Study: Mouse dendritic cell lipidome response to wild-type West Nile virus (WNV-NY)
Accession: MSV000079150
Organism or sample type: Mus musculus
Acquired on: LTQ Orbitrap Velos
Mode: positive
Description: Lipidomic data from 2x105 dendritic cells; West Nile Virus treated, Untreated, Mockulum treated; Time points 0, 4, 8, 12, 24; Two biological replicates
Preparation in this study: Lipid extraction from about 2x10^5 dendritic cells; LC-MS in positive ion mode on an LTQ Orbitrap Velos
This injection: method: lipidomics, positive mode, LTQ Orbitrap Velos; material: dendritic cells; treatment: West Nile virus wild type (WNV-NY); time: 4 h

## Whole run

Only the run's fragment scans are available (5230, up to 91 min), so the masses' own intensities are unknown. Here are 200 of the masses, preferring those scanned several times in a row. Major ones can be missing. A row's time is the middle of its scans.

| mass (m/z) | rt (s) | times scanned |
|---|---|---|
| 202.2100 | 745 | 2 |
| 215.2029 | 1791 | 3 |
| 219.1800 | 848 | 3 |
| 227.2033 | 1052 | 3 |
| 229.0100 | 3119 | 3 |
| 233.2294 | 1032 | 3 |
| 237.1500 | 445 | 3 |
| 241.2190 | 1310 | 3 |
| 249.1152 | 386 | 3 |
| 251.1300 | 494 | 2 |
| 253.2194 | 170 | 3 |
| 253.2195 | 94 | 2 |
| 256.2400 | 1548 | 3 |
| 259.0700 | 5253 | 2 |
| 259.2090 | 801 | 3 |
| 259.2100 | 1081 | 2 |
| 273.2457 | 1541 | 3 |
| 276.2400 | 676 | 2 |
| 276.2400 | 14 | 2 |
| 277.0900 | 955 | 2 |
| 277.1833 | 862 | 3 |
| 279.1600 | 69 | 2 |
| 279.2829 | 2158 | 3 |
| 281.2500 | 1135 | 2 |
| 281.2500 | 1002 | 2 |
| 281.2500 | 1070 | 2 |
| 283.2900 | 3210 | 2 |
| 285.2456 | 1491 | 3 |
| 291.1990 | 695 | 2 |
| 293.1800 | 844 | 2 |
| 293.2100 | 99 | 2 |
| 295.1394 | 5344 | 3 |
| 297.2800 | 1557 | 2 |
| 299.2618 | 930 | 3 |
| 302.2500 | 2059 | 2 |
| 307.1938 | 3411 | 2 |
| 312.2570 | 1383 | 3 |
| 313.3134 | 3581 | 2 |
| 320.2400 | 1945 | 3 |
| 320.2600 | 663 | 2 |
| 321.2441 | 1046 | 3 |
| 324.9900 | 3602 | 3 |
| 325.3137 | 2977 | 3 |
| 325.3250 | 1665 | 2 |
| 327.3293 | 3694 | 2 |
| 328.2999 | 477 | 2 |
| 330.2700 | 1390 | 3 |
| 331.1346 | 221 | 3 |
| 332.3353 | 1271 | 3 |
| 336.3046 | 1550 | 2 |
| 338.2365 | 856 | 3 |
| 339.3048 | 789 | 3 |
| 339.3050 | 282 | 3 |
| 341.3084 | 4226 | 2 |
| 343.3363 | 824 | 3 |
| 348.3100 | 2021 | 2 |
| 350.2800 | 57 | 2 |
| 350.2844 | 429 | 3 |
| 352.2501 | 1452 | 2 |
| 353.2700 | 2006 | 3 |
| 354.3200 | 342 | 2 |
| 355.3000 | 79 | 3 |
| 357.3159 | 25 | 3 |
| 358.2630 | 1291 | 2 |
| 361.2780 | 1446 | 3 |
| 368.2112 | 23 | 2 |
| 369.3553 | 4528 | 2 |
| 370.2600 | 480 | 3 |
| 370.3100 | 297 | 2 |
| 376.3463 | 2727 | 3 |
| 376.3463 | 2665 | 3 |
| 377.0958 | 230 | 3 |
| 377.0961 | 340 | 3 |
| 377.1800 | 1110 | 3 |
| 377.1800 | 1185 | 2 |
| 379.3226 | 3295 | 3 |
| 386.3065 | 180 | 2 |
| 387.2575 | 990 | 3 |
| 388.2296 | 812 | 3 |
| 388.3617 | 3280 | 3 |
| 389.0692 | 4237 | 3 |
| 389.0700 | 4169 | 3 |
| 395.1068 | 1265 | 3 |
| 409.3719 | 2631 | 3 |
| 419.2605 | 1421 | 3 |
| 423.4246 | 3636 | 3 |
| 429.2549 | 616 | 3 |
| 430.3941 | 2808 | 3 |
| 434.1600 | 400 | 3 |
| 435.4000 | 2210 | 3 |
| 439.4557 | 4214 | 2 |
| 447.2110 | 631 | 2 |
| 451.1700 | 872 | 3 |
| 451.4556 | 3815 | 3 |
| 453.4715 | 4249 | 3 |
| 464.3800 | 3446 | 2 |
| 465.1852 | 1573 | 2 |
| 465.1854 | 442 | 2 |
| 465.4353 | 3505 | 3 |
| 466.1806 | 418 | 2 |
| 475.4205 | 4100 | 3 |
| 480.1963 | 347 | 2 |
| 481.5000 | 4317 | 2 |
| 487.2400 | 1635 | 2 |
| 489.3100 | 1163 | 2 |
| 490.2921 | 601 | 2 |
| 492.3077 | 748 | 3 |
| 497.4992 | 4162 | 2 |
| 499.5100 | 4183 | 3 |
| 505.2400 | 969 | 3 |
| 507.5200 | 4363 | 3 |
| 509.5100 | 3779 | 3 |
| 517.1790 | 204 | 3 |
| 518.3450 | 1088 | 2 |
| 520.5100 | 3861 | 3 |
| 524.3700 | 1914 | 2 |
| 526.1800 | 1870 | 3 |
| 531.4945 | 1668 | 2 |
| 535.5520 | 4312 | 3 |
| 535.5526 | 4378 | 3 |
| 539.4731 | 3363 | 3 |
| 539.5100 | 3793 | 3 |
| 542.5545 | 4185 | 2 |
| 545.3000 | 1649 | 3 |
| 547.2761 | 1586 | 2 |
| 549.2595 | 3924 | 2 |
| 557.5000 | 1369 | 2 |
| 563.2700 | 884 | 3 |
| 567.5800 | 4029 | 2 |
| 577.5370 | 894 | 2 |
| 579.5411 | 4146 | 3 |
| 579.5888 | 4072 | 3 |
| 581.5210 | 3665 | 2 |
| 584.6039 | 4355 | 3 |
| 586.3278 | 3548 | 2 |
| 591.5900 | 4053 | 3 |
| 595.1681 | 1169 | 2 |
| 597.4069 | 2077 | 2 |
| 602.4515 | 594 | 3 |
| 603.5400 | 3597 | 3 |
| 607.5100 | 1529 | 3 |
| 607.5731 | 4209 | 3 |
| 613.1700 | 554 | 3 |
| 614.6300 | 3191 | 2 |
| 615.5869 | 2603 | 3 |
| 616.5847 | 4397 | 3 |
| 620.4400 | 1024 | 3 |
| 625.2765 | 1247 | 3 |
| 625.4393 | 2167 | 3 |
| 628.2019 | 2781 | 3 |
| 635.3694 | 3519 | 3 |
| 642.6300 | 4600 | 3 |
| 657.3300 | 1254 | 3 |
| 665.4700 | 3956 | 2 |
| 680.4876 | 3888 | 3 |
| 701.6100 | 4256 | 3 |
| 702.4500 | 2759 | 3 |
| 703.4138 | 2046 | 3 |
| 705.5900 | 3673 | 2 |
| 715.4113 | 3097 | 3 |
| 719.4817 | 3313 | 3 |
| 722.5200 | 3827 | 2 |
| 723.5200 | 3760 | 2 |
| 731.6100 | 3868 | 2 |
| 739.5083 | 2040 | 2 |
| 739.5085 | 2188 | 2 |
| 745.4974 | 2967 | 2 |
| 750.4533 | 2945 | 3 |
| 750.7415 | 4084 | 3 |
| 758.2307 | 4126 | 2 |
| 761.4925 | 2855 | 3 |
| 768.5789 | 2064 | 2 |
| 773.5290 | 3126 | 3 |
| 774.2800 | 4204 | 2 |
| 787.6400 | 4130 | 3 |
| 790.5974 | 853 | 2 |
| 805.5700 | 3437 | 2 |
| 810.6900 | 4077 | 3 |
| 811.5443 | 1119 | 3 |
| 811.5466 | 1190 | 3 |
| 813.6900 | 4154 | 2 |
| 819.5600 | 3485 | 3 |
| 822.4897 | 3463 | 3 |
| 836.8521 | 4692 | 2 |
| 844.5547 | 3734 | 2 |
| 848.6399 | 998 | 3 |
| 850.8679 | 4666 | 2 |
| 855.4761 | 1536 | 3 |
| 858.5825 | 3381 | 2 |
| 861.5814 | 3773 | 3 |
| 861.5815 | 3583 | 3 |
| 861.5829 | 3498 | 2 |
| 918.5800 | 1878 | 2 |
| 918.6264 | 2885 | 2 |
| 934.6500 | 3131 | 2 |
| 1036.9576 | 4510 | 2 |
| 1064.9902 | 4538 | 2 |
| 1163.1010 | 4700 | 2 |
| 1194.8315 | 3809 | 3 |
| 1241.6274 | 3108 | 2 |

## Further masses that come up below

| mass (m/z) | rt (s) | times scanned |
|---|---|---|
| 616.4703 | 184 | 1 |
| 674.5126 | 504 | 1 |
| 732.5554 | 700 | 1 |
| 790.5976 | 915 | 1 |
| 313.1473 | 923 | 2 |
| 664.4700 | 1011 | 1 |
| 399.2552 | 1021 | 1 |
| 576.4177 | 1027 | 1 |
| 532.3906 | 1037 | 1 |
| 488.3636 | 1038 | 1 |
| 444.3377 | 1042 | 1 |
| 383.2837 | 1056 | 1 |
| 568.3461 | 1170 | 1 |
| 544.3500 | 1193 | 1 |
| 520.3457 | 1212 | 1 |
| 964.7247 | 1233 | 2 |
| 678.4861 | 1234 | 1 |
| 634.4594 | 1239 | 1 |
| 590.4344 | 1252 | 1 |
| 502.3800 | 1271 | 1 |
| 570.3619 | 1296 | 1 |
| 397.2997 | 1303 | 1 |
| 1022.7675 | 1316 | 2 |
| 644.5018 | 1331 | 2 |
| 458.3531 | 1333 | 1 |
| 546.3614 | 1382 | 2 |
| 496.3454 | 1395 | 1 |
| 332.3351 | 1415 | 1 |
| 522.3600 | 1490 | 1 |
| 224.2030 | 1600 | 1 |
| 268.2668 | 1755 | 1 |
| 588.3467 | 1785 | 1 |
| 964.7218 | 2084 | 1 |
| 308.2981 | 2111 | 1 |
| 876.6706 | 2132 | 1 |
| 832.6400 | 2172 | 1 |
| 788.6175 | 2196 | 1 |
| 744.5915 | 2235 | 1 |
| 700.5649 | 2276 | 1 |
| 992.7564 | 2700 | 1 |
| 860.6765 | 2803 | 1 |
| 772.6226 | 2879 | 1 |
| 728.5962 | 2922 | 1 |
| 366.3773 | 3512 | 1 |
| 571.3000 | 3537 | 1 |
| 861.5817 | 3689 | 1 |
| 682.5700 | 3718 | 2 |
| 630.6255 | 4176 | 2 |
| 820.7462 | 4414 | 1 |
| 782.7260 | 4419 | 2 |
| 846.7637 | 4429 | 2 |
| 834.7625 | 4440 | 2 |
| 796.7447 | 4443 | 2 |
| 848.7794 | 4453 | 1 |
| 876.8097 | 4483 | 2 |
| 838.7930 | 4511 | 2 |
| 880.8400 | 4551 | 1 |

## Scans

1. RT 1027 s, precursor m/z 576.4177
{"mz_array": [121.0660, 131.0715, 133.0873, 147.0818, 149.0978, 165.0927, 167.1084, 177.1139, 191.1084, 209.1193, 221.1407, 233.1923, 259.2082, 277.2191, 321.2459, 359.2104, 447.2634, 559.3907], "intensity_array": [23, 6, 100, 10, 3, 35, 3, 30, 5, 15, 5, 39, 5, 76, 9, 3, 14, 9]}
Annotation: Tentatively Anapoe-X-114, CC(C)(C)CC(C)(C)c1ccc(OCCOCCOCCOCCOCCOCCOCCOCCO)cc1 (C30H54O9, [M+NH4]+). (p = 0.61). Class: Benzene and substituted derivatives.
Ranked candidates for C30H54O9 [M+NH4]+: Anapoe-X-114, CC(C)(C)CC(C)(C)c1ccc(OCCOCCOCCOCCOCCOCCOCCOCCO)cc1: 0.61; other: 0.39
Fragment ions: 121.0660: C8H9O+; 131.0715: C6H11O3+; 133.0873: C6H13O3+; 147.0818: C10H11O+; 165.0927: C10H13O2+; 177.1139: C8H17O4+; 191.1084: C12H15O2+; 209.1193: C12H17O3+; 221.1407: C10H21O5+; 233.1923: C16H25O+; 259.2082: C18H27O+; 277.2191: C18H29O2+; 447.2634: C22H39O9+; 559.3907: C30H55O9+

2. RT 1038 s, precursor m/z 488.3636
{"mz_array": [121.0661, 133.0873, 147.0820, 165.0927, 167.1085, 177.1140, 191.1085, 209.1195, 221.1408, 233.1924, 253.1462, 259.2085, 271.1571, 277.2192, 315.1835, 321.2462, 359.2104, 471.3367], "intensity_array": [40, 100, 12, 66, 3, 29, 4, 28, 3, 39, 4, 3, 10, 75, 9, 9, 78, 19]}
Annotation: [M+NH4]+ of C26H46O7; a weak lead is CC(C)(C)CC(C)(C)c1ccc(OCCOCCOCCOCCOCCOCCO)cc1 or something close to it. (p = 0.53).
Ranked candidates for C26H46O7 [M+NH4]+: CC(C)(C)CC(C)(C)c1ccc(OCCOCCOCCOCCOCCOCCO)cc1: 0.42; other: 0.58
Fragment ions: 121.0661: C8H9O+; 147.0820: C10H11O+; 165.0927: C10H13O2+; 191.1085: C12H15O2+; 209.1195: C12H17O3+; 233.1924: C16H25O+; 271.1571: C14H23O5+; 315.1835: C16H27O6+; 359.2104: C18H31O7+; 471.3367: C26H47O7+

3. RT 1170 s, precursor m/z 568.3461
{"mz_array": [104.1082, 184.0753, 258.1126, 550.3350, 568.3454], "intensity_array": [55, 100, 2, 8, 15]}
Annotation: [M+H]+ of LPC 22:6, C30H50NO7P (rule-based lipid annotation). Double-bond position and branching are not determined.
Fragment ions: 104.1082: C5H14NO+; 184.0753: C5H15NO4P+; 550.3350: C30H49NO6P+; 568.3454: precursor

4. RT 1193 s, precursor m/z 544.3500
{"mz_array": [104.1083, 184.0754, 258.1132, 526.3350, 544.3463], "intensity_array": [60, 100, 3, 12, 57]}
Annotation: Probably LPC 20:4, C28H50NO7P, as [M+H]+. (p = 0.88).
Fragment ions: 104.1083: C5H14NO+; 184.0754: C5H15NO4P+; 526.3350: C28H49NO6P+; 544.3463: precursor

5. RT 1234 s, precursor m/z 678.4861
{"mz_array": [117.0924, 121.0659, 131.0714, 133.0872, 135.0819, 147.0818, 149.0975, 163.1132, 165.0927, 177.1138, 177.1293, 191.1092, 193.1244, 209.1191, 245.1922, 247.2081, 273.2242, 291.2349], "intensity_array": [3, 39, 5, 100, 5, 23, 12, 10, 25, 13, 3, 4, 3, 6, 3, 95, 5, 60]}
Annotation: [M+NH4]+ of C35H64O11; a weak lead is CCCCCCCCCc1ccc(OCCOCCOCCOCCOCCOCCOCCOCCOCCOCCO)cc1 or something close to it. (p = 0.52). Class: Phenol ethers.
Ranked candidates for C35H64O11 [M+NH4]+: CCCCCCCCCc1ccc(OCCOCCOCCOCCOCCOCCOCCOCCOCCOCCO)cc1: 0.34; CC(C)CC(C)CC(C)c1ccc(OCCOCCOCCOCCOCCOCCOCCOCCOCCOCCO)cc1: 0.06; CCC(C)CCC(CC)c1ccc(OCCOCCOCCOCCOCCOCCOCCOCCOCCOCCO)cc1: 0.06; CCCCCCC(C)(C)c1ccc(OCCOCCOCCOCCOCCOCCOCCOCCOCCOCCO)cc1: 0.04; CC(C)CCCCCCc1ccc(OCCOCCOCCOCCOCCOCCOCCOCCOCCOCCO)cc1: 0.03; other: 0.47
Fragment ions: 121.0659: C8H9O+; 131.0714: C6H11O3+; 133.0872: C6H13O3+; 135.0819: C9H11O+; 147.0818: C10H11O+; 149.0975: C10H13O+; 163.1132: C11H15O+; 165.0927: C10H13O2+; 177.1138: C8H17O4+; 209.1191: C12H17O3+; 247.2081: C17H27O+; 273.2242: C19H29O+; 291.2349: C19H31O2+

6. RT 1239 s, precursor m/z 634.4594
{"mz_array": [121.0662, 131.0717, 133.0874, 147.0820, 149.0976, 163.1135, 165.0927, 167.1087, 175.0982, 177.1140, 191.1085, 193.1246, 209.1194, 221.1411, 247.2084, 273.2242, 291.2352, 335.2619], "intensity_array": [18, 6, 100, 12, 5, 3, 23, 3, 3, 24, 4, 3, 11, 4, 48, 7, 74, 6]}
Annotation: Nonoxynol-9, CCCCCCCCCc1ccc(OCCOCCOCCOCCOCCOCCOCCOCCOCCO)cc1 or a close isomer (C33H60O10, [M+NH4]+). (p = 1.00). Class: Phenol ethers.
Ranked candidates for C33H60O10 [M+NH4]+: Nonoxynol-9, CCCCCCCCCc1ccc(OCCOCCOCCOCCOCCOCCOCCOCCOCCO)cc1: 0.33; CCC(C)CC(C)(CC)c1ccc(OCCOCCOCCOCCOCCOCCOCCOCCOCCO)cc1: 0.06; CCC(C)CCC(CC)c1ccc(OCCOCCOCCOCCOCCOCCOCCOCCOCCO)cc1: 0.05; CCCCCCC(C)(C)c1ccc(OCCOCCOCCOCCOCCOCCOCCOCCOCCO)cc1: 0.04; other: 0.52
Fragment ions: 121.0662: C8H9O+; 131.0717: C6H11O3+; 133.0874: C6H13O3+; 147.0820: C10H11O+; 149.0976: C10H13O+; 165.0927: C10H13O2+; 177.1140: C8H17O4+; 191.1085: C12H15O2+; 209.1194: C12H17O3+; 247.2084: C17H27O+; 273.2242: C19H29O+; 291.2352: C19H31O2+; 335.2619: C21H35O3+

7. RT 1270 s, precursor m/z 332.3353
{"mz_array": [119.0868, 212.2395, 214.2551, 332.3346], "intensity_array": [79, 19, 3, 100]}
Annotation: Likely dodecyl-[(4-ethylphenyl)methyl]-dimethylazanium, CCCCCCCCCCCC[N+](C)(C)Cc1ccc(CC)cc1 or a close isomer (C23H42N, [M]+). (p = 0.72). Class: Benzene and substituted derivatives.
Fragment ions: 119.0868: C9H11+; 212.2395: C14H30N+; 332.3346: precursor

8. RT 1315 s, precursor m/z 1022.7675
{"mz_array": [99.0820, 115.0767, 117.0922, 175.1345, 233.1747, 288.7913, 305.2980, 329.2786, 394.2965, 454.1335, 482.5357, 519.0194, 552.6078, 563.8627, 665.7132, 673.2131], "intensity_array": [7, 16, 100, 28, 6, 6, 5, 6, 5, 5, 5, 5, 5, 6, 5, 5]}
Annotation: Tentatively CC(O)COC(C)COC(C)COC(C)COC(C)COC(C)COC(C)COC(C)COC(C)COC(C)COC(C)COC(C)COC(C)COC(C)COC(C)COC(C)COC(C)CO (C51H104O18, [M+NH4]+). (p = 0.57).
Ranked candidates for C51H104O18 [M+NH4]+: CC(O)COC(C)COC(C)COC(C)COC(C)COC(C)COC(C)COC(C)COC(C)COC(C)COC(C)COC(C)COC(C)COC(C)COC(C)COC(C)COC(C)CO: 0.57; other: 0.43
Fragment ions: 99.0820: C6H11O+; 115.0767: C6H11O2+; 117.0922: C6H13O2+; 175.1345: C9H19O3+; 233.1747: C12H25O4+; 482.5357: C32H68NO+

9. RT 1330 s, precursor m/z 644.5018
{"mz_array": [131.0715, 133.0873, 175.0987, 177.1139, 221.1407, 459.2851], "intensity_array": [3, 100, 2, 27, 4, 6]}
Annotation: [M+NH4]+ of C32H66O11; a weak lead is CCCCCCCCCCCCOCCOCCOCCOCCOCCOCCOCCOCCOCCOCCO or something close to it. (p = 0.68). Class: Organooxygen compounds.
Fragment ions: 133.0873: C6H13O3+; 177.1139: C8H17O4+; 221.1407: C10H21O5+; 459.2851: C20H43O11+

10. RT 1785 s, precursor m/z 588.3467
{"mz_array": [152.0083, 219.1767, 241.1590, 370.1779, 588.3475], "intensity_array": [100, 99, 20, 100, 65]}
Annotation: Likely CC(C)(C)c1cc(Cn2c(=O)[nH]c(=O)n(Cc3cc(C(C)(C)C)c(O)c(C(C)(C)C)c3)c2=O)cc(C(C)(C)C)c1O (C33H47N3O5, [M+Na]+). (p = 0.75). Class: Benzene and substituted derivatives.
Ranked candidates for C33H47N3O5 [M+Na]+: CC(C)(C)c1cc(Cn2c(=O)[nH]c(=O)n(Cc3cc(C(C)(C)C)c(O)c(C(C)(C)C)c3)c2=O)cc(C(C)(C)C)c1O: 0.75; other: 0.25
Fragment ions: 152.0083: C3H3N3NaO3+; 588.3475: precursor

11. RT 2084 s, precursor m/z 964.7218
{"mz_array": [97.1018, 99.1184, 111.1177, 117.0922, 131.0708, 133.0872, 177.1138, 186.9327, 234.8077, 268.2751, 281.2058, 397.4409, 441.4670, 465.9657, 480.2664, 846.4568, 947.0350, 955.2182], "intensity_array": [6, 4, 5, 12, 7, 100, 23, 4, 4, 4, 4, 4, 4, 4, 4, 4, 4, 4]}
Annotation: [M+NH4]+ of C48H98O17; a weak lead is CCCCCCCCCCCCCCCCOCCOCCOCCOCCOCCOCCOCCOCCOCCOCCOCCOCCOCCOCCOCCOCCO or something close to it. (p = 0.51). Class: Organooxygen compounds.
Ranked candidates for C48H98O17 [M+NH4]+: CCCCCCCCCCCCCCCCOCCOCCOCCOCCOCCOCCOCCOCCOCCOCCOCCOCCOCCOCCOCCOCCO: 0.28; other: 0.72
Fragment ions: 97.1018: C7H13+; 111.1177: C8H15+; 117.0922: C6H13O2+; 131.0708: C6H11O3+; 133.0872: C6H13O3+; 177.1138: C8H17O4+; 480.2664: C25H38NO8+

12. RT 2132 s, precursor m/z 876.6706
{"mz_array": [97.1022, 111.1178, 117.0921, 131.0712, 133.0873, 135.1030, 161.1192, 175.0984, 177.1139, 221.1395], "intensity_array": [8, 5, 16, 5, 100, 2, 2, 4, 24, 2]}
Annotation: [M+NH4]+ of C44H90O15; a weak lead is CCCCCCCCCCCCCCCCOCCOCCOCCOCCOCCOCCOCCOCCOCCOCCOCCOCCOCCOCCO or something close to it. (p = 0.51). Class: Organooxygen compounds.
Ranked candidates for C44H90O15 [M+NH4]+: CCCCCCCCCCCCCCCCOCCOCCOCCOCCOCCOCCOCCOCCOCCOCCOCCOCCOCCOCCO: 0.40; other: 0.60
Fragment ions: 97.1022: C7H13+; 111.1178: C8H15+; 117.0921: C6H13O2+; 131.0712: C6H11O3+; 133.0873: C6H13O3+; 177.1139: C8H17O4+

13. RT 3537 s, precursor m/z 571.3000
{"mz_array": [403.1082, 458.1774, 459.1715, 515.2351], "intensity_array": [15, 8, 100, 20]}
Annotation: [M+Na]+ of C27H50O7P2; a weak lead is Belfosdil, CCCCOP(=O)(CC(CCOc1ccccc1)CP(=O)(OCCCC)OCCCC)OCCCC or something close to it. (p = 0.64). Class: Organic phosphonic acids and derivatives.
Ranked candidates for C27H50O7P2 [M+Na]+: Belfosdil, CCCCOP(=O)(CC(CCOc1ccccc1)CP(=O)(OCCCC)OCCCC)OCCCC: 0.31; other: 0.69
Fragment ions: 403.1082: C15H26NaO7P2+; 459.1715: C19H34NaO7P2+; 515.2351: C23H42NaO7P2+

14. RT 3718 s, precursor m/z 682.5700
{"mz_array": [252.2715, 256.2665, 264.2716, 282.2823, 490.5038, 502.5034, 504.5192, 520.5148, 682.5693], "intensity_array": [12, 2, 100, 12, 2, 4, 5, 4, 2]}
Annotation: Probably HexCer 34:1;O2, C40H77NO8, as [M+H-H2O]+. (p = 0.81).
Fragment ions: 252.2715: C17H34N+; 264.2716: C18H34N+; 282.2823: C18H36NO+; 504.5192: C34H66NO+; 520.5148: C34H66NO2+; 682.5693: precursor

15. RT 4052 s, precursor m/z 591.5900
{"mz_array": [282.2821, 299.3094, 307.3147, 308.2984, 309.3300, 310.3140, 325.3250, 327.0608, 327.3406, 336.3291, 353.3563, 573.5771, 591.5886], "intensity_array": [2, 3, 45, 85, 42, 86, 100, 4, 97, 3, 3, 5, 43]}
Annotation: [M+H]+ of C38H74N2O2; a weak lead is N-[2-[[(Z)-octadec-9-enoyl]amino]ethyl]octadecanamide, CCCCCCCCC=CCCCCCCCC(=O)NCCNC(=O)CCCCCCCCCCCCCCCCC or something close to it. (p = 0.62). Class: Fatty Acyls.
Fragment ions: 307.3147: C20H39N2+; 308.2984: C20H38NO+; 309.3300: C20H41N2+; 310.3140: C20H40NO+; 325.3250: C20H41N2O+; 327.3406: C20H43N2O+; 573.5771: C38H73N2O+; 591.5886: precursor

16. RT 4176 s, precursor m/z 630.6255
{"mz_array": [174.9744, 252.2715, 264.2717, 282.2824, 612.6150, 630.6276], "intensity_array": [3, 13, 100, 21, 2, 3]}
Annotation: Cer 18:1;O2/24:1, C42H81NO3, [M+H-H2O]+; ceramide by its class-specific fragments.
Fragment ions: 252.2715: C17H34N+; 264.2717: C18H34N+; 282.2824: C18H36NO+; 630.6276: precursor

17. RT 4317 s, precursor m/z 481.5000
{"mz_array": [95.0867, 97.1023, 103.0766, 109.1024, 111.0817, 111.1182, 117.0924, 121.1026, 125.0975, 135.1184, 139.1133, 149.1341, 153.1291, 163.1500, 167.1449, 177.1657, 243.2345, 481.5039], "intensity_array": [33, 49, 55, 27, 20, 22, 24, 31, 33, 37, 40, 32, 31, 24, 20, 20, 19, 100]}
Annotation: [M+H]+ of C32H64O2; a weak lead is Methyl hentriacontanoate, CCCCCCCCCCCCCCCCCCCCCCCCCCCCCCC(=O)OC or something close to it. (p = 0.51). Class: Fatty Acyls.
Ranked candidates for C32H64O2 [M+H]+: Methyl hentriacontanoate, CCCCCCCCCCCCCCCCCCCCCCCCCCCCCCC(=O)OC: 0.21; ethyl triacontanoate, CCCCCCCCCCCCCCCCCCCCCCCCCCCCCC(=O)OCC: 0.05; hexyl hexacosanoate, CCCCCCCCCCCCCCCCCCCCCCCCCC(=O)OCCCCCC: 0.04; other: 0.70
Fragment ions: 95.0867: C7H11+; 97.1023: C7H13+; 103.0766: C5H11O2+; 109.1024: C8H13+; 111.0817: C7H11O+; 111.1182: C8H15+; 117.0924: C6H13O2+; 121.1026: C9H13+; 125.0975: C8H13O+; 135.1184: C10H15+; 139.1133: C9H15O+; 149.1341: C11H17+; 153.1291: C10H17O+; 163.1500: C12H19+; 167.1449: C11H19O+; 177.1657: C13H21+; 243.2345: C15H31O2+; 481.5039: precursor

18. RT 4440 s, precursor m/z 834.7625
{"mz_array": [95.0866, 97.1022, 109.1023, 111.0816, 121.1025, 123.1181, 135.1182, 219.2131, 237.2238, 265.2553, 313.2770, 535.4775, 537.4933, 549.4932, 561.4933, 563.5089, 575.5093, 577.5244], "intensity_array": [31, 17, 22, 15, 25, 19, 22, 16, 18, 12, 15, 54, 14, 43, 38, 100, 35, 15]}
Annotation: triacylglycerol; TG 49:2; C52H96O6; [M+NH4]+. Only the total of carbons and double bonds is known.
Fragment ions: 95.0866: C7H11+; 97.1022: C7H13+; 109.1023: C8H13+; 111.0816: C7H11O+; 121.1025: C9H13+; 123.1181: C9H15+; 135.1182: C10H15+; 219.2131: C16H27+; 237.2238: C16H29O+; 265.2553: C18H33O+; 313.2770: C19H37O3+; 535.4775: C34H63O4+; 537.4933: C34H65O4+; 549.4932: C35H65O4+; 561.4933: C36H65O4+; 563.5089: C36H67O4+; 575.5093: C37H67O4+; 577.5244: C37H69O4+

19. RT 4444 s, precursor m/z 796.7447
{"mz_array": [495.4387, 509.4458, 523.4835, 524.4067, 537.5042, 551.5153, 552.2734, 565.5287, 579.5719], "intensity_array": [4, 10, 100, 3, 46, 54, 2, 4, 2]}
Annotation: Lipid: TG 46:0 (C49H94O6, [M+NH4]+).
Fragment ions: 523.4835: C33H63O4+; 551.5153: C35H67O4+

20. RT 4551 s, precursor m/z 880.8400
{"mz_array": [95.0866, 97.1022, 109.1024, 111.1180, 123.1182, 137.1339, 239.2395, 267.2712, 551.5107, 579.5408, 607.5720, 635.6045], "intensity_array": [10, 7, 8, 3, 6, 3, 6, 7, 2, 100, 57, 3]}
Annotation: Level 3: TG 52:0 | C55H106O6 | [M+NH4]+. Sum composition; the individual chains are not resolved.
Fragment ions: 95.0866: C7H11+; 97.1022: C7H13+; 109.1024: C8H13+; 123.1182: C9H15+; 239.2395: C16H31O+; 267.2712: C18H35O+; 579.5408: C37H71O4+; 607.5720: C39H75O4+

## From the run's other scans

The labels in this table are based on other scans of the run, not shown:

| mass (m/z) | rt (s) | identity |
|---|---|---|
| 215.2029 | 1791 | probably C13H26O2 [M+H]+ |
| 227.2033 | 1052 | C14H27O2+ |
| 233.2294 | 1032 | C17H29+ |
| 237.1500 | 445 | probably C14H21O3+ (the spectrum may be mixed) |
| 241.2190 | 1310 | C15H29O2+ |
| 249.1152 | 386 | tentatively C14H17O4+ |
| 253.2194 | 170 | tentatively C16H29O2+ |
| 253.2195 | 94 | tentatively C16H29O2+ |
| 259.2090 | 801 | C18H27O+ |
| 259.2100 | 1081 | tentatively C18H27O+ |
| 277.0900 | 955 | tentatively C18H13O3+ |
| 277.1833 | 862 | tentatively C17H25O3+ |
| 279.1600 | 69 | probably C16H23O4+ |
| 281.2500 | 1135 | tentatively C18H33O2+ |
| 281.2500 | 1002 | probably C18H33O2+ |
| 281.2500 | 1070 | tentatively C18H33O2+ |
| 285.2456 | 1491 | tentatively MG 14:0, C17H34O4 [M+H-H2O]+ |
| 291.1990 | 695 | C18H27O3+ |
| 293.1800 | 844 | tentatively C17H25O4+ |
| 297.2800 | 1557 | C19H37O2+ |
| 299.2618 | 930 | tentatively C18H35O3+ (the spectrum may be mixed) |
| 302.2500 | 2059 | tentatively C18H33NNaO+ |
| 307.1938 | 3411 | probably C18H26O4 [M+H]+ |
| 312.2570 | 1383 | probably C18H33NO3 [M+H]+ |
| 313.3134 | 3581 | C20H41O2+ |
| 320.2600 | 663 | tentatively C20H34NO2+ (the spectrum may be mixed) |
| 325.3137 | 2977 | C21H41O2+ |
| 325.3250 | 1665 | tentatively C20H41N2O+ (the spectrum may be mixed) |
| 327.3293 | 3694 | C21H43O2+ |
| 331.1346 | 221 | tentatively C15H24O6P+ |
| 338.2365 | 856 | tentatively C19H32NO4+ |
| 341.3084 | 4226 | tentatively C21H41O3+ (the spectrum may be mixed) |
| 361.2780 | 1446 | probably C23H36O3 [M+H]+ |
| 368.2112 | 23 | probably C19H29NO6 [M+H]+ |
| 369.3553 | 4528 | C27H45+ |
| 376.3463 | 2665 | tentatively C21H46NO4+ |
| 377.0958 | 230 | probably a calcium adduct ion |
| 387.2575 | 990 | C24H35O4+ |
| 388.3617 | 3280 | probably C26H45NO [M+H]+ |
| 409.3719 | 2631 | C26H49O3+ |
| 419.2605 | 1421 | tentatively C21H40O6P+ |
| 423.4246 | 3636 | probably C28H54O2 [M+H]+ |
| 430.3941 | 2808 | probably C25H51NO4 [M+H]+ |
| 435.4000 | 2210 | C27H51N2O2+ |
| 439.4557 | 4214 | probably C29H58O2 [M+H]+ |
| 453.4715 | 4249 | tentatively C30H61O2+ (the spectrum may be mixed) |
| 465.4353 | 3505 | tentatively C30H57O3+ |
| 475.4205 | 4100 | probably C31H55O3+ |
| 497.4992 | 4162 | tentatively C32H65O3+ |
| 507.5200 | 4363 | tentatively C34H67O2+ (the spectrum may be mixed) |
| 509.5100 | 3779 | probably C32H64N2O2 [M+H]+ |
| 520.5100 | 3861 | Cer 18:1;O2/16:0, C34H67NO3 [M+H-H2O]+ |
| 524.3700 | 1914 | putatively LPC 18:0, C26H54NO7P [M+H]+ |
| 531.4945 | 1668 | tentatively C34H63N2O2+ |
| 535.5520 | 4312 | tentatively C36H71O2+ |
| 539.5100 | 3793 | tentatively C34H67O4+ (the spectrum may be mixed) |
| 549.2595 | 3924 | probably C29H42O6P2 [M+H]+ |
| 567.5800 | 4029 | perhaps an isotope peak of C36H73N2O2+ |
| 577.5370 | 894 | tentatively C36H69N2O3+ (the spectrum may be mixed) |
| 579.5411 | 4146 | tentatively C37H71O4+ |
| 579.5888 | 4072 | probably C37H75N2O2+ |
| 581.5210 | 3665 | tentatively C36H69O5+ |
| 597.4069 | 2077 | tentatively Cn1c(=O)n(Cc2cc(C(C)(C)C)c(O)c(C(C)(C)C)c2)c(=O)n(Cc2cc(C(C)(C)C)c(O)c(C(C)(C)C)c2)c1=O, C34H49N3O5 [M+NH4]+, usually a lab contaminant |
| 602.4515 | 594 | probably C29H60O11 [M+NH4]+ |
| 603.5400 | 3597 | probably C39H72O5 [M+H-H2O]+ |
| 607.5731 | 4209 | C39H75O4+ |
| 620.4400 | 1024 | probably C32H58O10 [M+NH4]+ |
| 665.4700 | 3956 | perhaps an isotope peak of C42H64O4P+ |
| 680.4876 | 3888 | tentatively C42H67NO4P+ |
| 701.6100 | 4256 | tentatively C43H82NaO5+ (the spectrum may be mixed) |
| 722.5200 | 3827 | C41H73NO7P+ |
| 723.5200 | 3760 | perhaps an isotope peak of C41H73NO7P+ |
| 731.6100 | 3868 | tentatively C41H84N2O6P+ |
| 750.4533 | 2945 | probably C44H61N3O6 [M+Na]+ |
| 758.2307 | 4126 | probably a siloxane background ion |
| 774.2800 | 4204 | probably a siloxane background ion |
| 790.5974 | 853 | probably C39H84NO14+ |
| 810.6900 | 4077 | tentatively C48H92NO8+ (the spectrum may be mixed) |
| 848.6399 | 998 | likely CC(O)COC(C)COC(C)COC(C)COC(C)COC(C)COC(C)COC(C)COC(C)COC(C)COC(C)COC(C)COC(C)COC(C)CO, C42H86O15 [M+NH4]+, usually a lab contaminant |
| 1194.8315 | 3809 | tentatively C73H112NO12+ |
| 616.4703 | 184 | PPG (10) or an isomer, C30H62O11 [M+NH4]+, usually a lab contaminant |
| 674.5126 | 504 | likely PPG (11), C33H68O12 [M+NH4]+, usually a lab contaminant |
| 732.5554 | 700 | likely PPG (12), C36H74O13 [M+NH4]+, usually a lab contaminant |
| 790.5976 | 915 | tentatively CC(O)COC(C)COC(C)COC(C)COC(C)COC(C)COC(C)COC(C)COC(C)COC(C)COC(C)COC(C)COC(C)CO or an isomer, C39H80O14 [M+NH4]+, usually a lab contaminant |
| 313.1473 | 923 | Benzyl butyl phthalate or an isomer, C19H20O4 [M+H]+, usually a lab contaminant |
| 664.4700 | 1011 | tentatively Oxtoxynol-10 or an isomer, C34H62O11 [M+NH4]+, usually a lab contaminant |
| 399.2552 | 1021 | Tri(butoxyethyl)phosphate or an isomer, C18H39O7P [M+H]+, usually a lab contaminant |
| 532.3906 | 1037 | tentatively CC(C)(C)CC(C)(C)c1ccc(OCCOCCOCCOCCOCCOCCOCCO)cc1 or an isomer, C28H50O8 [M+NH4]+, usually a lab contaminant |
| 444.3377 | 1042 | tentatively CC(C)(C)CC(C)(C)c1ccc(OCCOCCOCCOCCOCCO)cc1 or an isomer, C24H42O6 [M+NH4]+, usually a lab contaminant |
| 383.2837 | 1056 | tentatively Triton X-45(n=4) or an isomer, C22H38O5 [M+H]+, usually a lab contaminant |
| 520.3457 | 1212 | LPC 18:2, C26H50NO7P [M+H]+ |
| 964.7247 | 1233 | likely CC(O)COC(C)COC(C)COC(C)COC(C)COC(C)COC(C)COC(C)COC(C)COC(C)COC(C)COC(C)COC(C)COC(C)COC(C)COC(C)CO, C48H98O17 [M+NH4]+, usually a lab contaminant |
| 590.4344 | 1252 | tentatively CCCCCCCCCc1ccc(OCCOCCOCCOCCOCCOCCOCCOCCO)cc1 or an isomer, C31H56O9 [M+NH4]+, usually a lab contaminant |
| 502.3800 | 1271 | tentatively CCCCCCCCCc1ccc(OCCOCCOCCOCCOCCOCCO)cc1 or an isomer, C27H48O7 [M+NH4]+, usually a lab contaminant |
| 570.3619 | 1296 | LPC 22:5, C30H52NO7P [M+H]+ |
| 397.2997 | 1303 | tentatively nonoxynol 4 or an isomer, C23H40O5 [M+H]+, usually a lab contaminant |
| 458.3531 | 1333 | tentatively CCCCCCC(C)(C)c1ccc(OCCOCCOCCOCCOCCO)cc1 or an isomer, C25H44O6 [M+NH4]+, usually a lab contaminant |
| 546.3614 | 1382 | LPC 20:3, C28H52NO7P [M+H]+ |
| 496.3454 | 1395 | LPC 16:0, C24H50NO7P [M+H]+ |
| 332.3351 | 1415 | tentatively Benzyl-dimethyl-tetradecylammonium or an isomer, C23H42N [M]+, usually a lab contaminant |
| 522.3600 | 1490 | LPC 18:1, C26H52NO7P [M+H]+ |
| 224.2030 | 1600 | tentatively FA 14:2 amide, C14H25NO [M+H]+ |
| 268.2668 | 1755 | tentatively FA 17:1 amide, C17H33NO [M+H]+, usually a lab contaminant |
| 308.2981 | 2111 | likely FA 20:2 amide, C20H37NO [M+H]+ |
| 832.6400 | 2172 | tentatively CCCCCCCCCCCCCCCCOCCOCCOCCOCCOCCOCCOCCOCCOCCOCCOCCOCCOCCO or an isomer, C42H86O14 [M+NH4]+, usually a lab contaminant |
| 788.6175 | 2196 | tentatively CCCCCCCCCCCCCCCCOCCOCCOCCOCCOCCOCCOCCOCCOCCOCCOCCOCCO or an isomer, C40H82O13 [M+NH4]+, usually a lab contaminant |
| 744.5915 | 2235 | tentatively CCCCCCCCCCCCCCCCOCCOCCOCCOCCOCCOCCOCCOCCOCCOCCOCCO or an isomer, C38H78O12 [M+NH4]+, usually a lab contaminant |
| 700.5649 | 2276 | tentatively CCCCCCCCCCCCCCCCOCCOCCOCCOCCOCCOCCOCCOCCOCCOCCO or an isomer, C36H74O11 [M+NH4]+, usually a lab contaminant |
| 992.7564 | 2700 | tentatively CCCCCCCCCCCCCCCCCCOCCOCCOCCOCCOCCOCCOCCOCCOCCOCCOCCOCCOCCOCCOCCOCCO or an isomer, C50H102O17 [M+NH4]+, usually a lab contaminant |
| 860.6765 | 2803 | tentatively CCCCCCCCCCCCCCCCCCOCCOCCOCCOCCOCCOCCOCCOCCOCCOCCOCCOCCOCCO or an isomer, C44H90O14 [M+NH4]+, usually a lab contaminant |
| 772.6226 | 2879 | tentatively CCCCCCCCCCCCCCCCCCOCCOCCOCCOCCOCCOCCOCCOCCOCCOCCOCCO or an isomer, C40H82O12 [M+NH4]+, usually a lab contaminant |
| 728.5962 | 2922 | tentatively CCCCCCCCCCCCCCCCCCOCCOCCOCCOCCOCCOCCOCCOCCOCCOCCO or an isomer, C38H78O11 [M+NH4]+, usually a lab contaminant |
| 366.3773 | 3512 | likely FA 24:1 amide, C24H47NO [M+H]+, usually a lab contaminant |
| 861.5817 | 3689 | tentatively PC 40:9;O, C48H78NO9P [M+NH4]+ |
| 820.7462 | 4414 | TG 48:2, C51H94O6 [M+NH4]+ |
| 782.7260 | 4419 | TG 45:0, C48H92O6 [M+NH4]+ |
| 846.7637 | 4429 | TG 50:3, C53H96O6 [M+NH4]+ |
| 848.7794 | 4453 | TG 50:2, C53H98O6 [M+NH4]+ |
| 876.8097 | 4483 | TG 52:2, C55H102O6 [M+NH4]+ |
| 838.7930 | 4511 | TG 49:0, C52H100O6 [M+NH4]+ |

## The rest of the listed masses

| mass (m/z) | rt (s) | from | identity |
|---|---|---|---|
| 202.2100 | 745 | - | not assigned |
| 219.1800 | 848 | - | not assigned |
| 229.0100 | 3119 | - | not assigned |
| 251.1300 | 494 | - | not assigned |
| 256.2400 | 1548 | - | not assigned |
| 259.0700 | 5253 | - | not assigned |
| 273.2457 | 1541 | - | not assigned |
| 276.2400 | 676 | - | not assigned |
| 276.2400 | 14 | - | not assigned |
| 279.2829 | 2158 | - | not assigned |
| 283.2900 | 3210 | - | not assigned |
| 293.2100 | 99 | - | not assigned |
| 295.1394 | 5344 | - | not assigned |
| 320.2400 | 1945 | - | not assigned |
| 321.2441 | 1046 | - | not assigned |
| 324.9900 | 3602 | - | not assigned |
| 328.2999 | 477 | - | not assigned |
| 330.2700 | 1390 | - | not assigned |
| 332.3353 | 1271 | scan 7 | likely dodecyl-[(4-ethylphenyl)methyl]-dimethylazanium or an isomer, C23H42N [M]+, usually a lab contaminant |
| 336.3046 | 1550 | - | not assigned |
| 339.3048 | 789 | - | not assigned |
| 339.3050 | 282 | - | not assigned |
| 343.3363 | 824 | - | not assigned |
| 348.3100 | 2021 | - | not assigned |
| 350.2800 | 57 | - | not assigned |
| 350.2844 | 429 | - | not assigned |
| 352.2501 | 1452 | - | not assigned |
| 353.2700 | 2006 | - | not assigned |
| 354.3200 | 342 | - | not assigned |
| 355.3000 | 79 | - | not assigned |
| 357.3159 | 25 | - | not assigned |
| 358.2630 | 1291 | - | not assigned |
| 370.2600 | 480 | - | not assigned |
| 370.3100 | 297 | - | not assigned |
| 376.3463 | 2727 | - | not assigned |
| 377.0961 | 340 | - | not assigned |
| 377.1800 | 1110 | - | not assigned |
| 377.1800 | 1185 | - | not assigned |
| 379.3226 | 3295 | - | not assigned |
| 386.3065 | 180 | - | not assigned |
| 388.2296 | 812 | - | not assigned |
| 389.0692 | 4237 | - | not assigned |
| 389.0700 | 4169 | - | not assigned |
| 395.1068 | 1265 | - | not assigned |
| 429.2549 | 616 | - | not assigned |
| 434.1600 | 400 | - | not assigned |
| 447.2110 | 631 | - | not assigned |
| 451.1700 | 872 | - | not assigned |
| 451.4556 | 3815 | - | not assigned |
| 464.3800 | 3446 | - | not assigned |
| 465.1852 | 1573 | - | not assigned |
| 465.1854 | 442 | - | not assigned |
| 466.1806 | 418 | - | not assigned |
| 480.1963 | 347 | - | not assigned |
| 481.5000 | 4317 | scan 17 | tentatively Methyl hentriacontanoate or an isomer, C32H64O2 [M+H]+ |
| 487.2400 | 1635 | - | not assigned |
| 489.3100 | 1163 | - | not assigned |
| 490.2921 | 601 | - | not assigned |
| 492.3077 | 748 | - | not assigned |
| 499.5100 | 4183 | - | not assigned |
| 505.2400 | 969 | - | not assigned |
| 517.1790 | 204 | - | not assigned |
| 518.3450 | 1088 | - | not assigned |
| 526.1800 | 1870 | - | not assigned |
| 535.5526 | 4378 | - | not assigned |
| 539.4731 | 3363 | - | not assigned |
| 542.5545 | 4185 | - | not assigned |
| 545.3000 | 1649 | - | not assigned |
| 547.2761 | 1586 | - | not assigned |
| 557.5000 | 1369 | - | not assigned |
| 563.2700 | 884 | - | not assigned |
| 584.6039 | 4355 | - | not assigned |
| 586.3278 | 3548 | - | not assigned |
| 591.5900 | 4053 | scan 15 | tentatively N-[2-[[(Z)-octadec-9-enoyl]amino]ethyl]octadecanamide or an isomer, C38H74N2O2 [M+H]+, usually a lab contaminant |
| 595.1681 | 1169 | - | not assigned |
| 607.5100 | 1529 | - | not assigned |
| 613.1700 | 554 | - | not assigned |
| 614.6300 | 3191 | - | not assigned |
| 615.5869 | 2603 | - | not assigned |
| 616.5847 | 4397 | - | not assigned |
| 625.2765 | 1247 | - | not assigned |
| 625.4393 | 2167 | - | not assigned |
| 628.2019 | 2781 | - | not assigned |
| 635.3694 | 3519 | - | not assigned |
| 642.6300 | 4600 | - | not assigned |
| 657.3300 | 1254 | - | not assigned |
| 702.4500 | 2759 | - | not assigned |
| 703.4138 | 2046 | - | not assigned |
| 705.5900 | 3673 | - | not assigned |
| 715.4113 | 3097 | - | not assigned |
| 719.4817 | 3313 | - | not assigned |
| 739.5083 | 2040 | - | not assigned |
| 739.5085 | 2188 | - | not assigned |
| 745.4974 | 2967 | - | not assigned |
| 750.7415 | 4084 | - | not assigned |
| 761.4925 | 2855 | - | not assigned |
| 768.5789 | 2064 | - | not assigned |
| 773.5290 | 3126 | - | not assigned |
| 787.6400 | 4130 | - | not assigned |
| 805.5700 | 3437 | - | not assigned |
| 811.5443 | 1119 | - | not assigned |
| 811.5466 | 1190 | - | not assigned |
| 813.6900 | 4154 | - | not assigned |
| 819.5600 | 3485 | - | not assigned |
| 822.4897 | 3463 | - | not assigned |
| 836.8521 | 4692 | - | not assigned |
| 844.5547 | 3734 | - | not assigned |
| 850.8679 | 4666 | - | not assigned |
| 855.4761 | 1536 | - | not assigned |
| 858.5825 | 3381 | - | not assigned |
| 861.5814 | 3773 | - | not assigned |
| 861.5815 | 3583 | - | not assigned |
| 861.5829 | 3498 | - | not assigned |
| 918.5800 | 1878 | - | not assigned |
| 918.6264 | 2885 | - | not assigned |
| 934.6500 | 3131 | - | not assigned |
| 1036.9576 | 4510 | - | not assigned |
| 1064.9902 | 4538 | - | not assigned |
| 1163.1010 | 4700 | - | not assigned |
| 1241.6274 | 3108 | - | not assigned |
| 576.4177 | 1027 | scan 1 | tentatively Anapoe-X-114, C30H54O9 [M+NH4]+, usually a lab contaminant |
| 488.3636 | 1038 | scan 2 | tentatively CC(C)(C)CC(C)(C)c1ccc(OCCOCCOCCOCCOCCOCCO)cc1 or an isomer, C26H46O7 [M+NH4]+, usually a lab contaminant |
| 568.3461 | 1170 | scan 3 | LPC 22:6, C30H50NO7P [M+H]+ |
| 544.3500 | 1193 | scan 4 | likely LPC 20:4, C28H50NO7P [M+H]+ |
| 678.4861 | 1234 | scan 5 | tentatively CCCCCCCCCc1ccc(OCCOCCOCCOCCOCCOCCOCCOCCOCCOCCO)cc1 or an isomer, C35H64O11 [M+NH4]+, usually a lab contaminant |
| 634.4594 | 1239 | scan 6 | Nonoxynol-9 or an isomer, C33H60O10 [M+NH4]+, usually a lab contaminant |
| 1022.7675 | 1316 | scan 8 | tentatively CC(O)COC(C)COC(C)COC(C)COC(C)COC(C)COC(C)COC(C)COC(C)COC(C)COC(C)COC(C)COC(C)COC(C)COC(C)COC(C)COC(C)CO, C51H104O18 [M+NH4]+, usually a lab contaminant |
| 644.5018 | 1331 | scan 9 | tentatively CCCCCCCCCCCCOCCOCCOCCOCCOCCOCCOCCOCCOCCOCCO or an isomer, C32H66O11 [M+NH4]+, usually a lab contaminant |
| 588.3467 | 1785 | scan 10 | likely CC(C)(C)c1cc(Cn2c(=O)[nH]c(=O)n(Cc3cc(C(C)(C)C)c(O)c(C(C)(C)C)c3)c2=O)cc(C(C)(C)C)c1O, C33H47N3O5 [M+Na]+, usually a lab contaminant |
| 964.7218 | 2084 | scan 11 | tentatively CCCCCCCCCCCCCCCCOCCOCCOCCOCCOCCOCCOCCOCCOCCOCCOCCOCCOCCOCCOCCOCCO or an isomer, C48H98O17 [M+NH4]+, usually a lab contaminant |
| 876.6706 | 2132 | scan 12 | tentatively CCCCCCCCCCCCCCCCOCCOCCOCCOCCOCCOCCOCCOCCOCCOCCOCCOCCOCCOCCO or an isomer, C44H90O15 [M+NH4]+, usually a lab contaminant |
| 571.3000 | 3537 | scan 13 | tentatively Belfosdil or an isomer, C27H50O7P2 [M+Na]+ |
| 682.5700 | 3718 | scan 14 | likely HexCer 34:1;O2, C40H77NO8 [M+H-H2O]+ |
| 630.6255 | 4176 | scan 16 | Cer 18:1;O2/24:1, C42H81NO3 [M+H-H2O]+ |
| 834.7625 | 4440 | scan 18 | TG 49:2, C52H96O6 [M+NH4]+ |
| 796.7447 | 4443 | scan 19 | TG 46:0, C49H94O6 [M+NH4]+ |
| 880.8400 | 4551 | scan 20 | TG 52:0, C55H106O6 [M+NH4]+ |

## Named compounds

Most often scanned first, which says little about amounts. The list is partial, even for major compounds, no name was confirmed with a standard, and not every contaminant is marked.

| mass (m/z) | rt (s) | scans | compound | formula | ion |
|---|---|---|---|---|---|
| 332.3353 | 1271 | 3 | likely dodecyl-[(4-ethylphenyl)methyl]-dimethylazanium or an isomer, usually a lab contaminant | C23H42N | [M]+ |
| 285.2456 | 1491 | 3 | tentatively MG 14:0 | C17H34O4 | [M+H-H2O]+ |
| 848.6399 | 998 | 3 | likely CC(O)COC(C)COC(C)COC(C)COC(C)COC(C)COC(C)COC(C)COC(C)COC(C)COC(C)COC(C)COC(C)COC(C)CO, usually a lab contaminant | C42H86O15 | [M+NH4]+ |
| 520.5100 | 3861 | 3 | Cer 18:1;O2/16:0 | C34H67NO3 | [M+H-H2O]+ |
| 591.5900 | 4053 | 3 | tentatively N-[2-[[(Z)-octadec-9-enoyl]amino]ethyl]octadecanamide or an isomer, usually a lab contaminant | C38H74N2O2 | [M+H]+ |
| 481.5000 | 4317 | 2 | tentatively Methyl hentriacontanoate or an isomer | C32H64O2 | [M+H]+ |
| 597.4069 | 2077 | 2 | tentatively Cn1c(=O)n(Cc2cc(C(C)(C)C)c(O)c(C(C)(C)C)c2)c(=O)n(Cc2cc(C(C)(C)C)c(O)c(C(C)(C)C)c2)c1=O, usually a lab contaminant | C34H49N3O5 | [M+NH4]+ |
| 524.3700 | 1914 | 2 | putatively LPC 18:0 | C26H54NO7P | [M+H]+ |
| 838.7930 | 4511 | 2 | TG 49:0 | C52H100O6 | [M+NH4]+ |
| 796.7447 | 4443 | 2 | TG 46:0 | C49H94O6 | [M+NH4]+ |
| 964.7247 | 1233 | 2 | likely CC(O)COC(C)COC(C)COC(C)COC(C)COC(C)COC(C)COC(C)COC(C)COC(C)COC(C)COC(C)COC(C)COC(C)COC(C)COC(C)CO, usually a lab contaminant | C48H98O17 | [M+NH4]+ |
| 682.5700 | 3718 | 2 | likely HexCer 34:1;O2 | C40H77NO8 | [M+H-H2O]+ |
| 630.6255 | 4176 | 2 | Cer 18:1;O2/24:1 | C42H81NO3 | [M+H-H2O]+ |
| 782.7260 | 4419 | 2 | TG 45:0 | C48H92O6 | [M+NH4]+ |
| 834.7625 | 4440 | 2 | TG 49:2 | C52H96O6 | [M+NH4]+ |
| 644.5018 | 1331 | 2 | tentatively CCCCCCCCCCCCOCCOCCOCCOCCOCCOCCOCCOCCOCCOCCO or an isomer, usually a lab contaminant | C32H66O11 | [M+NH4]+ |
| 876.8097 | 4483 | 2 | TG 52:2 | C55H102O6 | [M+NH4]+ |
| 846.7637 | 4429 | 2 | TG 50:3 | C53H96O6 | [M+NH4]+ |
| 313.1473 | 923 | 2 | Benzyl butyl phthalate or an isomer, usually a lab contaminant | C19H20O4 | [M+H]+ |
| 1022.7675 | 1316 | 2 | tentatively CC(O)COC(C)COC(C)COC(C)COC(C)COC(C)COC(C)COC(C)COC(C)COC(C)COC(C)COC(C)COC(C)COC(C)COC(C)COC(C)COC(C)CO, usually a lab contaminant | C51H104O18 | [M+NH4]+ |
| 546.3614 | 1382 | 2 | LPC 20:3 | C28H52NO7P | [M+H]+ |
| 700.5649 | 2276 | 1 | tentatively CCCCCCCCCCCCCCCCOCCOCCOCCOCCOCCOCCOCCOCCOCCOCCO or an isomer, usually a lab contaminant | C36H74O11 | [M+NH4]+ |
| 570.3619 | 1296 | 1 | LPC 22:5 | C30H52NO7P | [M+H]+ |
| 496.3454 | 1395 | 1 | LPC 16:0 | C24H50NO7P | [M+H]+ |
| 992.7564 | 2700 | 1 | tentatively CCCCCCCCCCCCCCCCCCOCCOCCOCCOCCOCCOCCOCCOCCOCCOCCOCCOCCOCCOCCOCCOCCO or an isomer, usually a lab contaminant | C50H102O17 | [M+NH4]+ |
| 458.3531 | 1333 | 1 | tentatively CCCCCCC(C)(C)c1ccc(OCCOCCOCCOCCOCCO)cc1 or an isomer, usually a lab contaminant | C25H44O6 | [M+NH4]+ |
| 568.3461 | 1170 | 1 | LPC 22:6 | C30H50NO7P | [M+H]+ |
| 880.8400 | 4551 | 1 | TG 52:0 | C55H106O6 | [M+NH4]+ |
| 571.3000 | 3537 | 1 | tentatively Belfosdil or an isomer | C27H50O7P2 | [M+Na]+ |
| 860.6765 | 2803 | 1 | tentatively CCCCCCCCCCCCCCCCCCOCCOCCOCCOCCOCCOCCOCCOCCOCCOCCOCCOCCOCCO or an isomer, usually a lab contaminant | C44H90O14 | [M+NH4]+ |
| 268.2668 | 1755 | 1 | tentatively FA 17:1 amide, usually a lab contaminant | C17H33NO | [M+H]+ |
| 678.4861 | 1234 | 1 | tentatively CCCCCCCCCc1ccc(OCCOCCOCCOCCOCCOCCOCCOCCOCCOCCO)cc1 or an isomer, usually a lab contaminant | C35H64O11 | [M+NH4]+ |
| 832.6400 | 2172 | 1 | tentatively CCCCCCCCCCCCCCCCOCCOCCOCCOCCOCCOCCOCCOCCOCCOCCOCCOCCOCCO or an isomer, usually a lab contaminant | C42H86O14 | [M+NH4]+ |
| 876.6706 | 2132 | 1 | tentatively CCCCCCCCCCCCCCCCOCCOCCOCCOCCOCCOCCOCCOCCOCCOCCOCCOCCOCCOCCO or an isomer, usually a lab contaminant | C44H90O15 | [M+NH4]+ |
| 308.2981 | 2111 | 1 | likely FA 20:2 amide | C20H37NO | [M+H]+ |
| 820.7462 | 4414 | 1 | TG 48:2 | C51H94O6 | [M+NH4]+ |
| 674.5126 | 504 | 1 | likely PPG (11), usually a lab contaminant | C33H68O12 | [M+NH4]+ |
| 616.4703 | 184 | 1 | PPG (10) or an isomer, usually a lab contaminant | C30H62O11 | [M+NH4]+ |
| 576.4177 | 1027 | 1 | tentatively Anapoe-X-114, usually a lab contaminant | C30H54O9 | [M+NH4]+ |
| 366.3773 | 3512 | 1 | likely FA 24:1 amide, usually a lab contaminant | C24H47NO | [M+H]+ |
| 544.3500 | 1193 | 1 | likely LPC 20:4 | C28H50NO7P | [M+H]+ |
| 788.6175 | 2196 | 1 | tentatively CCCCCCCCCCCCCCCCOCCOCCOCCOCCOCCOCCOCCOCCOCCOCCOCCOCCO or an isomer, usually a lab contaminant | C40H82O13 | [M+NH4]+ |
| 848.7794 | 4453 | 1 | TG 50:2 | C53H98O6 | [M+NH4]+ |
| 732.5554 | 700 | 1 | likely PPG (12), usually a lab contaminant | C36H74O13 | [M+NH4]+ |
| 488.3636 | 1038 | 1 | tentatively CC(C)(C)CC(C)(C)c1ccc(OCCOCCOCCOCCOCCOCCO)cc1 or an isomer, usually a lab contaminant | C26H46O7 | [M+NH4]+ |
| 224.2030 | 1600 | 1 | tentatively FA 14:2 amide | C14H25NO | [M+H]+ |
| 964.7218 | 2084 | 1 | tentatively CCCCCCCCCCCCCCCCOCCOCCOCCOCCOCCOCCOCCOCCOCCOCCOCCOCCOCCOCCOCCOCCO or an isomer, usually a lab contaminant | C48H98O17 | [M+NH4]+ |
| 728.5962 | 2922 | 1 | tentatively CCCCCCCCCCCCCCCCCCOCCOCCOCCOCCOCCOCCOCCOCCOCCOCCO or an isomer, usually a lab contaminant | C38H78O11 | [M+NH4]+ |
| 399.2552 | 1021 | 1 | Tri(butoxyethyl)phosphate or an isomer, usually a lab contaminant | C18H39O7P | [M+H]+ |
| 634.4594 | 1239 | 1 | Nonoxynol-9 or an isomer, usually a lab contaminant | C33H60O10 | [M+NH4]+ |
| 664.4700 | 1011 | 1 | tentatively Oxtoxynol-10 or an isomer, usually a lab contaminant | C34H62O11 | [M+NH4]+ |
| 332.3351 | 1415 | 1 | tentatively Benzyl-dimethyl-tetradecylammonium or an isomer, usually a lab contaminant | C23H42N | [M]+ |
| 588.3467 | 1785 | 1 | likely CC(C)(C)c1cc(Cn2c(=O)[nH]c(=O)n(Cc3cc(C(C)(C)C)c(O)c(C(C)(C)C)c3)c2=O)cc(C(C)(C)C)c1O, usually a lab contaminant | C33H47N3O5 | [M+Na]+ |
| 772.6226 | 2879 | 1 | tentatively CCCCCCCCCCCCCCCCCCOCCOCCOCCOCCOCCOCCOCCOCCOCCOCCOCCO or an isomer, usually a lab contaminant | C40H82O12 | [M+NH4]+ |
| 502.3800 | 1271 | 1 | tentatively CCCCCCCCCc1ccc(OCCOCCOCCOCCOCCOCCO)cc1 or an isomer, usually a lab contaminant | C27H48O7 | [M+NH4]+ |
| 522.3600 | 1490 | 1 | LPC 18:1 | C26H52NO7P | [M+H]+ |
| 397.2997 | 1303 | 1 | tentatively nonoxynol 4 or an isomer, usually a lab contaminant | C23H40O5 | [M+H]+ |
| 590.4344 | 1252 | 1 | tentatively CCCCCCCCCc1ccc(OCCOCCOCCOCCOCCOCCOCCOCCO)cc1 or an isomer, usually a lab contaminant | C31H56O9 | [M+NH4]+ |
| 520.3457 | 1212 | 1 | LPC 18:2 | C26H50NO7P | [M+H]+ |
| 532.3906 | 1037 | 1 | tentatively CC(C)(C)CC(C)(C)c1ccc(OCCOCCOCCOCCOCCOCCOCCO)cc1 or an isomer, usually a lab contaminant | C28H50O8 | [M+NH4]+ |
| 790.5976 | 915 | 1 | tentatively CC(O)COC(C)COC(C)COC(C)COC(C)COC(C)COC(C)COC(C)COC(C)COC(C)COC(C)COC(C)COC(C)CO or an isomer, usually a lab contaminant | C39H80O14 | [M+NH4]+ |
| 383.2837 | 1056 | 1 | tentatively Triton X-45(n=4) or an isomer, usually a lab contaminant | C22H38O5 | [M+H]+ |
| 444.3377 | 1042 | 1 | tentatively CC(C)(C)CC(C)(C)c1ccc(OCCOCCOCCOCCOCCO)cc1 or an isomer, usually a lab contaminant | C24H42O6 | [M+NH4]+ |
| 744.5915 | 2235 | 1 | tentatively CCCCCCCCCCCCCCCCOCCOCCOCCOCCOCCOCCOCCOCCOCCOCCOCCO or an isomer, usually a lab contaminant | C38H78O12 | [M+NH4]+ |
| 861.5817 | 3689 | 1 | tentatively PC 40:9;O | C48H78NO9P | [M+NH4]+ |